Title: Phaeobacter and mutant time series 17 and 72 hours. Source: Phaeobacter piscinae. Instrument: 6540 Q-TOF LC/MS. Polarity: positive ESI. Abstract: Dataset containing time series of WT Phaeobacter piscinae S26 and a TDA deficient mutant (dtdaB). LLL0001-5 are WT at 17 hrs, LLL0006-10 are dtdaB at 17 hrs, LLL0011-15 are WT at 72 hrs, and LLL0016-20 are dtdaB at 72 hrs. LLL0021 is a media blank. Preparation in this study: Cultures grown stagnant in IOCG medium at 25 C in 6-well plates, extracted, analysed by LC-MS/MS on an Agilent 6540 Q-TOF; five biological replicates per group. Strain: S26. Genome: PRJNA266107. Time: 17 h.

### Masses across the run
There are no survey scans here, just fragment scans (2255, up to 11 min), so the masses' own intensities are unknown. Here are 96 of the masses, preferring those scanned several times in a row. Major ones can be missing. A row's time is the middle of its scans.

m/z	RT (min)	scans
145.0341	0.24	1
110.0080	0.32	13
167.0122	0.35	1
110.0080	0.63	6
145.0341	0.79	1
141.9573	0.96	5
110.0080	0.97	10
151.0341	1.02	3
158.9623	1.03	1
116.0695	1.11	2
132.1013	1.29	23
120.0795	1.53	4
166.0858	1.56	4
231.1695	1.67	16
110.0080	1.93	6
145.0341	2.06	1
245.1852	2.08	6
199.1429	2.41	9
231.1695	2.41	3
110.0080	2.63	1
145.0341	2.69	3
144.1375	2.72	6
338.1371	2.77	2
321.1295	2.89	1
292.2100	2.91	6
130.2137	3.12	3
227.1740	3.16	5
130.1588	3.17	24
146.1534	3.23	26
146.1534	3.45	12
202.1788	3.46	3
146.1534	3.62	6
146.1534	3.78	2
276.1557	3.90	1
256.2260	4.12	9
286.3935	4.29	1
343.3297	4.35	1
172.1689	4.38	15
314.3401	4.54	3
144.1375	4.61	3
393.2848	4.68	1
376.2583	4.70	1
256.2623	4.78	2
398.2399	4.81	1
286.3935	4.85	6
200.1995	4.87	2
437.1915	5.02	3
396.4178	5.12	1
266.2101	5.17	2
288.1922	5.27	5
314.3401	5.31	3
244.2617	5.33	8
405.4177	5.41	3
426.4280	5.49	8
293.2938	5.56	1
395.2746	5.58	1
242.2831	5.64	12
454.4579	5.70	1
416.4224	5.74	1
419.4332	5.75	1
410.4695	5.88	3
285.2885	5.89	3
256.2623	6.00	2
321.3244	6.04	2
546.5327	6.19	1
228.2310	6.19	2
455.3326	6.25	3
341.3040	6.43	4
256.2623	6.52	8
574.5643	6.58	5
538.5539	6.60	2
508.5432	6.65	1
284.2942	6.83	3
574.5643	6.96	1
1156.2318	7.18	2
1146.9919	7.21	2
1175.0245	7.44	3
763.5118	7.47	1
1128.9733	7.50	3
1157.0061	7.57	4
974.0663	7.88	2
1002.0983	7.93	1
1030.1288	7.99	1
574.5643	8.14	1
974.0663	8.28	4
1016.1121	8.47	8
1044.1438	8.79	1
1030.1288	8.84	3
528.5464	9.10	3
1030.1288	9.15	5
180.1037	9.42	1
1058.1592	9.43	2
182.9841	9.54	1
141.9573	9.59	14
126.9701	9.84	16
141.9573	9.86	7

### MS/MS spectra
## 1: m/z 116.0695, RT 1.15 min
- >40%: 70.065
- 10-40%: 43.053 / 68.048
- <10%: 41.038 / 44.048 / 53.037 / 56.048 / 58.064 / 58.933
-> Level 2: Proline | C5H9NO2 | [M+H]+ | O=C(O)C1CCCN1. Belongs to Carboxylic acids and derivatives.
Annotated peaks:
41.038 = C3H5+ (loss of C2H5NO2)
43.053 = C3H7+ (loss of C2H3NO2)
68.048 = C4H6N+ (loss of CH4O2)
70.065 = C4H8N+ pyrrolinium (proline/pyrrolidine immonium)

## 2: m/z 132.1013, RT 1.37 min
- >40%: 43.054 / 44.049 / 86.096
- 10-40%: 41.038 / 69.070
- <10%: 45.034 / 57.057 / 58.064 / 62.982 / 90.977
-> Tentative: Leucine (C6H13NO2, [M+H]+), CC(C)CC(N)C(=O)O, or a close isomer. Ambiguous: Isoleucine (CCC(C)C(N)C(=O)O) fits too. (Organic acids and derivatives > Carboxylic acids and derivatives).
Annotated peaks:
41.038 = C3H5+ (loss of C3H9NO2)
43.054 = C3H7+ (loss of C3H7NO2)
44.049 = C2H6N+ (loss of C4H8O2)
69.070 = C5H9+ (loss of CH5NO2)
86.096 = C5H12N+ (loss of CH2O2)

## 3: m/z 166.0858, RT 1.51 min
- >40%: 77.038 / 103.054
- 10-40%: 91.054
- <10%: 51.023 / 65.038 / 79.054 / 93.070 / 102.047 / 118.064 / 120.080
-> Neutral formula C9H11NO2 ([M+H]+); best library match Phenylalanine, SMILES NC(Cc1ccccc1)C(=O)O. Belongs to Organic acids and derivatives > Carboxylic acids and derivatives.
Annotated peaks:
51.023 = C4H3+
65.038 = C5H5+
77.038 = C6H5+ phenyl
79.054 = C6H7+ (*c1ccccc1)
91.054 = C7H7+ benzyl/tropylium
93.070 = C7H9+ (*Cc1ccccc1)
103.054 = C8H7+ (loss of CH5NO2)
118.064 = C8H8N+ (loss of CH4O2)
120.080 = C8H10N+ phenylalanine immonium

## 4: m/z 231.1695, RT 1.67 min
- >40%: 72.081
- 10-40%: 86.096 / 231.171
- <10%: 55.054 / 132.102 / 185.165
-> C11H23N2O3+; most likely C11H22N2O3 as [M+H]+. No structure assigned. Estimated probability 1.00. Likely class: Carboxylic acids and derivatives.
Annotated peaks:
72.081 = C4H10N+
86.096 = C5H12N+
132.102 = C6H14NO2+ (loss of C5H9NO)
231.171 = C11H23N2O3+ (precursor)
Ranked candidates for C11H22N2O3 [M+H]+:
Valylleucine, CC(C)CC(NC(=O)C(N)C(C)C)C(=O)O 0.08
ValylIsoleucine, CCC(C)C(NC(=O)C(N)C(C)C)C(=O)O 0.05
something else 0.87

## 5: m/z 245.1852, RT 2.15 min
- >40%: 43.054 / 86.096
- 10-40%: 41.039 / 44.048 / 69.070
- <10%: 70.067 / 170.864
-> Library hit: Leucylleucine; C12H24N2O3; [M+H]+; CC(C)CC(N)C(O)=NC(CC(C)C)C(=O)O. Regioisomers cannot be ruled out by MS2. Class: Carboxylic acids and derivatives.
Annotated peaks:
41.039 = C3H5+
43.054 = C3H7+
69.070 = C5H9+
86.096 = C5H12N+

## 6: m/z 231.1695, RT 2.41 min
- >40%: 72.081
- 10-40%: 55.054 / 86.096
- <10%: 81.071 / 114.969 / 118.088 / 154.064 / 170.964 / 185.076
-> C11H23N2O3+; most likely C11H22N2O3 as [M+H]+. No structure assigned. Estimated probability 0.99. Likely class: Carboxylic acids and derivatives.
Annotated peaks:
55.054 = C4H7+
72.081 = C4H10N+
86.096 = C5H12N+
Ranked candidates for C11H22N2O3 [M+H]+:
Valylleucine, CC(C)CC(NC(=O)C(N)C(C)C)C(=O)O 0.08
ValylIsoleucine, CCC(C)C(NC(=O)C(N)C(C)C)C(=O)O 0.05
something else 0.87

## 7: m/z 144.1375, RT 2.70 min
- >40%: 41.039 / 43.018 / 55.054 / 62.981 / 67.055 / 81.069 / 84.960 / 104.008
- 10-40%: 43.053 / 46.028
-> C8H18NO+; most likely C8H17NO as [M+H]+. No structure assigned. Estimated probability 0.91.
Annotated peaks:
41.039 = C3H5+
43.018 = C2H3O+
43.053 = C3H7+
46.028 = CH4NO+ (loss of C7H14)
55.054 = C4H7+ (loss of C4H11NO)
67.055 = C5H7+
81.069 = C6H9+
Ranked candidates for C8H17NO [M+H]+:
8-aminooctanal, NCCCCCCCC=O 0.04
2-aminooct-4-en-1-ol, CCCC=CCC(N)CO 0.03
Pseudoconhydrine, CCCC1CCC(O)CN1 0.03
something else 0.90

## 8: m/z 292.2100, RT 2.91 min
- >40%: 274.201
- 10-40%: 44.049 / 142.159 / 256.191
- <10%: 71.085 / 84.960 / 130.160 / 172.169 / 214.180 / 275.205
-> C14H30NO5+; most likely C14H29NO5 as [M+H]+. No structure assigned. Estimated probability 0.99. Likely class: Organooxygen compounds.
Annotated peaks:
44.049 = C2H6N+
130.160 = C8H20N+
142.159 = C9H20N+
172.169 = C10H22NO+
256.191 = C14H26NO3+ (loss of 2 H2O)
274.201 = C14H28NO4+ (loss of H2O)

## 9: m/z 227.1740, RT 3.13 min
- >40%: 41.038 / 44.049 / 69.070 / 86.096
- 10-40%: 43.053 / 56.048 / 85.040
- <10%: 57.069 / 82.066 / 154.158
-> C12H23N2O2+; most likely C12H22N2O2 as [M+H]+. No structure assigned. Estimated probability 0.98. Likely class: Carboxylic acids and derivatives.
Annotated peaks:
41.038 = C3H5+
43.053 = C3H7+
44.049 = C2H6N+
56.048 = C3H6N+
57.069 = C4H9+
69.070 = C5H9+
85.040 = C3H5N2O+
86.096 = C5H12N+
154.158 = C10H20N+ (loss of C2H3NO2)
Ranked candidates for C12H22N2O2 [M+H]+:
Cyclo(L-leucyl-leucyl), CC(C)CC1NC(=O)C(CC(C)C)NC1=O 0.15
Cyclo-(Leu-Ile), CCC(C)C1N=C(O)C(CC(C)C)N=C1O 0.10
something else 0.75

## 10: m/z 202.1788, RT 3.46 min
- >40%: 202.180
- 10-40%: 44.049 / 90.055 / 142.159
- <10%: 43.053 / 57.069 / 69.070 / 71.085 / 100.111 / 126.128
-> C11H24NO2+; most likely C11H23NO2 as [M+H]+. No structure assigned. Estimated probability 0.98. Likely class: Carboxylic acids and derivatives.
Annotated peaks:
43.053 = C3H7+
44.049 = C2H6N+
57.069 = C4H9+
69.070 = C5H9+
71.085 = C5H11+
90.055 = C3H8NO2+
100.111 = C6H14N+
126.128 = C8H16N+ (loss of C3H8O2)
142.159 = C9H20N+ (loss of C2H4O2)
202.180 = C11H24NO2+ (precursor)
Ranked candidates for C11H23NO2 [M+H]+:
3-(octylamino)propanoic acid, CCCCCCCCNCCC(=O)O 0.19
methyl 2-(octylamino)acetate, CCCCCCCCNCC(=O)OC 0.07
something else 0.74

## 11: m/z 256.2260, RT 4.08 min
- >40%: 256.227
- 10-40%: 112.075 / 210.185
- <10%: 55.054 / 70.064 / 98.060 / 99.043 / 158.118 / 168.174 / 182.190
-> C15H30NO2+; most likely C15H29NO2 as [M+H]+. No structure assigned. Estimated probability 0.99.
Annotated peaks:
55.054 = C4H7+
70.064 = C4H8N+
98.060 = C5H8NO+
99.043 = C5H7O2+
112.075 = C6H10NO+
158.118 = C8H16NO2+ (loss of C7H14)
168.174 = C11H22N+ (loss of C4H8O2)
182.190 = C12H24N+ (loss of C3H6O2)
210.185 = C13H24NO+ (loss of C2H6O)
256.227 = C15H30NO2+ (precursor)
Ranked candidates for C15H29NO2 [M+H]+:
CCCCCCCCNC(=CC(=O)OCC)CC (in silico) 0.07
CCCCCCCCNC(C)=C(C)C(=O)OCC (in silico) 0.03
something else 0.90

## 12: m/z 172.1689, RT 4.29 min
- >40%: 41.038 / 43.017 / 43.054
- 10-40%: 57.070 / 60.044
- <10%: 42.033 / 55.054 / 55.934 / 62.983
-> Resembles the [M+H]+ spectrum of N-Octyl-2-pyrrolidone (CCCCCCCCN1CCCC1=O, m/z 198.1852); the precursor differs by -C2H2. That gives C10H21NO ([M+H]+). Likely change: C2H2 fewer. The formula is firmer than the structure.
Annotated peaks:
41.038 = C3H5+
42.033 = C2H4N+
43.017 = C2H3O+
43.054 = C3H7+
55.054 = C4H7+
57.070 = C4H9+
60.044 = C2H6NO+

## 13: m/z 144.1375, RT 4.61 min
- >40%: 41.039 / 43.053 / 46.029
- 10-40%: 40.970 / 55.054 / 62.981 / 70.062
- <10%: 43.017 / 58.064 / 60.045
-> C8H18NO+; most likely C8H17NO as [M+H]+. No structure assigned. Estimated probability 0.99. Likely class: Carboxylic acids and derivatives.
Annotated peaks:
41.039 = C3H5+
43.017 = C2H3O+
43.053 = C3H7+
46.029 = CH4NO+ (loss of C7H14)
55.054 = C4H7+ (loss of C4H11NO)
60.045 = C2H6NO+ (loss of C6H12)
Ranked candidates for C8H17NO [M+H]+:
N-heptylformamide, CCCCCCCNC=O 0.18
N-[(2S)-heptan-2-yl]formamide, CCCCCC(C)NC=O 0.05
something else 0.77

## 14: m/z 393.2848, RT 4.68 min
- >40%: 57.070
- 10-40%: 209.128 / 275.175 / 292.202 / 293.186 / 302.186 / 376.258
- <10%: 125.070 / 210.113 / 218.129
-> Likely CC(C)(C)C(=O)Nc1cc(NC(=O)C(C)(C)C)cc(NC(=O)C(C)(C)C)c1 (C21H33N3O3, [M+NH4]+). Estimated probability 0.71.
Annotated peaks:
57.070 = C4H9+ (*C(C)(C)C)
125.070 = C6H9N2O+
209.128 = C11H17N2O2+
210.113 = C11H16NO3+
218.129 = C12H16N3O+
275.175 = C16H23N2O2+ (*c1cc(NC(=O)C(C)(C)C)cc(NC(=O)C(C)(C)C)c1)
292.202 = C16H26N3O2+ (*Nc1cc(NC(=O)C(C)(C)C)cc(NC(=O)C(C)(C)C)c1)
293.186 = C16H25N2O3+
302.186 = C19H26O3+•
376.258 = C21H34N3O3+ (loss of NH3)
Ranked candidates for C21H33N3O3 [M+NH4]+:
CC(C)(C)C(=O)Nc1cc(NC(=O)C(C)(C)C)cc(NC(=O)C(C)(C)C)c1 0.71
CC(C)(C)C(=O)Nc1cccc(NC(=O)C(C)(C)C)c1NC(=O)C(C)(C)C 0.04
something else 0.25

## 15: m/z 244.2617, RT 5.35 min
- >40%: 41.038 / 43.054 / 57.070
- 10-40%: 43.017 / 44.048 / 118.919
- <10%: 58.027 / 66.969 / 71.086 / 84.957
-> C15H34NO+; most likely C15H33NO as [M+H]+. No structure assigned. Estimated probability 0.95.
Annotated peaks:
41.038 = C3H5+
43.017 = C2H3O+
43.054 = C3H7+
44.048 = C2H6N+
57.070 = C4H9+
71.086 = C5H11+
Ranked candidates for C15H33NO [M+H]+:
2-(tridecan-2-ylamino)ethanol, CCCCCCCCCCCC(C)NCCO 0.45
2-tridecoxyethanamine, CCCCCCCCCCCCCOCCN 0.05
something else 0.50

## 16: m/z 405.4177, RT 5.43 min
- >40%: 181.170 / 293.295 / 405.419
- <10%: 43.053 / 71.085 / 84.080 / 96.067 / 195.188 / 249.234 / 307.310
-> C27H53N2+; most likely C27H53N2 as [M]+. No structure assigned. Estimated probability 0.92.
Annotated peaks:
43.053 = C3H7+
71.085 = C5H11+
84.080 = C5H10N+
181.170 = C11H21N2+
249.234 = C16H29N2+
293.295 = C19H37N2+
307.310 = C20H39N2+ (loss of C7H14)
405.419 = C27H53N2+ (precursor)
Ranked candidates for C27H53N2 [M]+:
1,2,3-trioctylimidazol-1-ium, CCCCCCCCc1n(CCCCCCCC)cc[n+]1CCCCCCCC 0.39
2-heptyl-1-nonyl-3-octylimidazol-1-ium, CCCCCCCCC[n+]1ccn(CCCCCCCC)c1CCCCCCC 0.03
something else 0.58

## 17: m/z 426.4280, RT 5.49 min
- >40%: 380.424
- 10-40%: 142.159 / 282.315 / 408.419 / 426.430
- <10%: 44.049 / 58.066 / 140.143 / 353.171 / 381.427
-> C27H56NO2+; most likely C27H55NO2 as [M+H]+. No structure assigned. Estimated probability 0.77. Likely class: Carboxylic acids and derivatives.
Annotated peaks:
44.049 = C2H6N+
58.066 = C3H8N+
142.159 = C9H20N+
282.315 = C19H40N+
380.424 = C26H54N+ (loss of CH2O2)
408.419 = C27H54NO+ (loss of H2O)
426.430 = C27H56NO2+ (precursor)

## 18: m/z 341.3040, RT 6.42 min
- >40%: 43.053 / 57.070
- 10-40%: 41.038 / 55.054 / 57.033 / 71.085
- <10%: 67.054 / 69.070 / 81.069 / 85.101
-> C21H41O3+; most likely C21H40O3 as [M+H]+. No structure assigned. Estimated probability 0.75.
Annotated peaks:
41.038 = C3H5+
43.053 = C3H7+
55.054 = C4H7+
57.033 = C3H5O+
57.070 = C4H9+
67.054 = C5H7+
69.070 = C5H9+
71.085 = C5H11+
81.069 = C6H9+
85.101 = C6H13+
Ranked candidates for C21H40O3 [M+H]+:
Glycidyl stearate, CCCCCCCCCCCCCCCCCC(=O)OCC1CO1 0.33
oxiran-2-ylmethyl 16-methylheptadecanoate, CC(C)CCCCCCCCCCCCCCC(=O)OCC1CO1 0.04
oxiran-2-ylmethyl 2-octyldecanoate, CCCCCCCCC(CCCCCCCC)C(=O)OCC1CO1 0.04
something else 0.59

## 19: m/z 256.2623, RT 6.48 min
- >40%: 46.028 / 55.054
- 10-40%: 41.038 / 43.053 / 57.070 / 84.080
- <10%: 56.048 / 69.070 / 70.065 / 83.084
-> C16H34NO+; most likely C16H33NO as [M+H]+. No structure assigned. Estimated probability 0.96.
Annotated peaks:
41.038 = C3H5+
43.053 = C3H7+
46.028 = CH4NO+
55.054 = C4H7+
56.048 = C3H6N+
57.070 = C4H9+
69.070 = C5H9+
70.065 = C4H8N+
84.080 = C5H10N+
Ranked candidates for C16H33NO [M+H]+:
N-hexadecylidenehydroxylamine, CCCCCCCCCCCCCCCC=NO 0.06
N-pentadecylmethanimine oxide, C=[N+]([O-])CCCCCCCCCCCCCCC 0.05
something else 0.89

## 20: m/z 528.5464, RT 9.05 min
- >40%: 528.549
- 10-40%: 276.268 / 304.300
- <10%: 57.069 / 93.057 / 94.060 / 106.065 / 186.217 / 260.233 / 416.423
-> C37H70N+; most likely C37H70N as [M]+. No structure assigned. Estimated probability 0.90. Likely class: Pyridines and derivatives.
Annotated peaks:
57.069 = C4H9+
93.057 = C6H7N+•
106.065 = C7H8N+
276.268 = C19H34N+
304.300 = C21H38N+
416.423 = C29H54N+
528.549 = C37H70N+ (precursor)
Ranked candidates for C37H70N [M]+:
1-octadecyl-4-tetradecylpyridin-1-ium, CCCCCCCCCCCCCCCCCC[n+]1ccc(CCCCCCCCCCCCCC)cc1 0.12
1-octadecyl-3-tetradecylpyridin-1-ium, CCCCCCCCCCCCCCCCCC[n+]1cccc(CCCCCCCCCCCCCC)c1 0.09
1,3-dihexadecylpyridin-1-ium, CCCCCCCCCCCCCCCCc1ccc[n+](CCCCCCCCCCCCCCCC)c1 0.06
1,4-dihexadecylpyridin-1-ium, CCCCCCCCCCCCCCCCc1cc[n+](CCCCCCCCCCCCCCCC)cc1 0.06
something else 0.67

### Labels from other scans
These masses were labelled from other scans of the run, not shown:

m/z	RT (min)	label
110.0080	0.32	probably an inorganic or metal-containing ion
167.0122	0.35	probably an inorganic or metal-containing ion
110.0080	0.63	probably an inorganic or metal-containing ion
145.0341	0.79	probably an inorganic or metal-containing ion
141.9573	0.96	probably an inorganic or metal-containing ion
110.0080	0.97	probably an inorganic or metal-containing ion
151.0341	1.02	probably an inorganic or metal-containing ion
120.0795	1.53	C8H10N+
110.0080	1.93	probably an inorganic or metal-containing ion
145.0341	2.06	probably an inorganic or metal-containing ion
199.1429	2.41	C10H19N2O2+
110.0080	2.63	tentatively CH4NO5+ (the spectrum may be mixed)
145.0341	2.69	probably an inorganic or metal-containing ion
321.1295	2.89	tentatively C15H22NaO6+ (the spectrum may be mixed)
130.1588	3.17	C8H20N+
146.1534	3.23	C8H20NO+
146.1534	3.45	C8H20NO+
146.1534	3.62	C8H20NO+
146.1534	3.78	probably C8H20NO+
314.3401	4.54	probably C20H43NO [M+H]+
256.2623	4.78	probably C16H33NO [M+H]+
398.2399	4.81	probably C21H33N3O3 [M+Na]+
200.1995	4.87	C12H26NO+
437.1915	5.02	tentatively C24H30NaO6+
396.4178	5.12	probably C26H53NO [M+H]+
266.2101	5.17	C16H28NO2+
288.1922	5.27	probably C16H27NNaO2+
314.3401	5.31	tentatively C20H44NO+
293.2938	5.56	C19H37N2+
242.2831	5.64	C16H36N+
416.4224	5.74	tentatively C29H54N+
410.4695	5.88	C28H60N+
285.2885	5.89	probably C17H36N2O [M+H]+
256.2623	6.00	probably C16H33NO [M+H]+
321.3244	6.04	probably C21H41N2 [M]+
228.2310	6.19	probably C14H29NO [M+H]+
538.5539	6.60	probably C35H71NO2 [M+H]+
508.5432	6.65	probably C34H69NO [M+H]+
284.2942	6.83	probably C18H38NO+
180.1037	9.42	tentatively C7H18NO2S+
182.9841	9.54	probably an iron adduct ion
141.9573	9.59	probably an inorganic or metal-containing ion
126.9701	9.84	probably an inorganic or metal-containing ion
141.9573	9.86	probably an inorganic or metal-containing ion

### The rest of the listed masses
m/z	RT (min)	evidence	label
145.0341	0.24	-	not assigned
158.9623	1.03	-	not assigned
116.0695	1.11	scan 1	putatively Proline, C5H9NO2 [M+H]+
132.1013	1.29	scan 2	tentatively Leucine or an isomer, C6H13NO2 [M+H]+
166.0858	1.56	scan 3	putatively Phenylalanine, C9H11NO2 [M+H]+
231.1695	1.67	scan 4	probably C11H22N2O3 [M+H]+
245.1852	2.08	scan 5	putatively Leucylleucine or an isomer, C12H24N2O3 [M+H]+
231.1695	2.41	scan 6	probably C11H22N2O3 [M+H]+
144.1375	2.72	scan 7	probably C8H17NO [M+H]+
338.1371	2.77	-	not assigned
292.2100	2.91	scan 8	probably C14H29NO5 [M+H]+
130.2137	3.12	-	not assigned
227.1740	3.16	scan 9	probably C12H22N2O2 [M+H]+
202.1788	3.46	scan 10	probably C11H23NO2 [M+H]+
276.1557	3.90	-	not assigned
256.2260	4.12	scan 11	probably C15H29NO2 [M+H]+
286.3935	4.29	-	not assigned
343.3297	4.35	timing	probably [2M+H]+ of the molecule that gives 172.1689 (C10H21NO)
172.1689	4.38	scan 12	probably C10H21NO [M+H]+
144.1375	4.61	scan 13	probably C8H17NO [M+H]+
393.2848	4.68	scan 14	likely CC(C)(C)C(=O)Nc1cc(NC(=O)C(C)(C)C)cc(NC(=O)C(C)(C)C)c1, C21H33N3O3 [M+NH4]+, usually a lab contaminant
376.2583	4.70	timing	probably [M+H]+ of the molecule that gives 393.2848 (C21H33N3O3), usually a lab contaminant
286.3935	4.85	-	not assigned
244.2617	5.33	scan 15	probably C15H33NO [M+H]+
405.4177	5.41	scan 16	probably C27H53N2 [M]+
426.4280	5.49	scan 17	probably C27H55NO2 [M+H]+
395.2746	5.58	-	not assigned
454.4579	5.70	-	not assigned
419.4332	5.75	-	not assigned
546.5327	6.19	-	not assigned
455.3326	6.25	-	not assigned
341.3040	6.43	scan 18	probably C21H40O3 [M+H]+
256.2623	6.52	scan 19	probably C16H33NO [M+H]+
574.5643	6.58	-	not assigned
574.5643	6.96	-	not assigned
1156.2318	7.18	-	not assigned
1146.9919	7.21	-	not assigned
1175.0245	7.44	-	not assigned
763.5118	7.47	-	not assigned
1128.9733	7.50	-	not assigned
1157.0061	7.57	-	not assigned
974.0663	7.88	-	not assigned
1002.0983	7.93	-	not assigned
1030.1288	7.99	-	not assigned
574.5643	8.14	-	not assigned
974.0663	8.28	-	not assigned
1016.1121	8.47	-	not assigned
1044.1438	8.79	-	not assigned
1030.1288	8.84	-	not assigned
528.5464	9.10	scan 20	probably C37H70N [M]+
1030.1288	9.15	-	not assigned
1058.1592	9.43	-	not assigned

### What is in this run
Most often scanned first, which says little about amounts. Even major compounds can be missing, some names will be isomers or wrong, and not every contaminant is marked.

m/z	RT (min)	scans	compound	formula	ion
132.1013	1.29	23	tentatively Leucine or an isomer	C6H13NO2	[M+H]+
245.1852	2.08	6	putatively Leucylleucine or an isomer	C12H24N2O3	[M+H]+
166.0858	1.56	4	putatively Phenylalanine	C9H11NO2	[M+H]+
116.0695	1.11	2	putatively Proline	C5H9NO2	[M+H]+
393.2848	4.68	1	likely CC(C)(C)C(=O)Nc1cc(NC(=O)C(C)(C)C)cc(NC(=O)C(C)(C)C)c1, usually a lab contaminant	C21H33N3O3	[M+NH4]+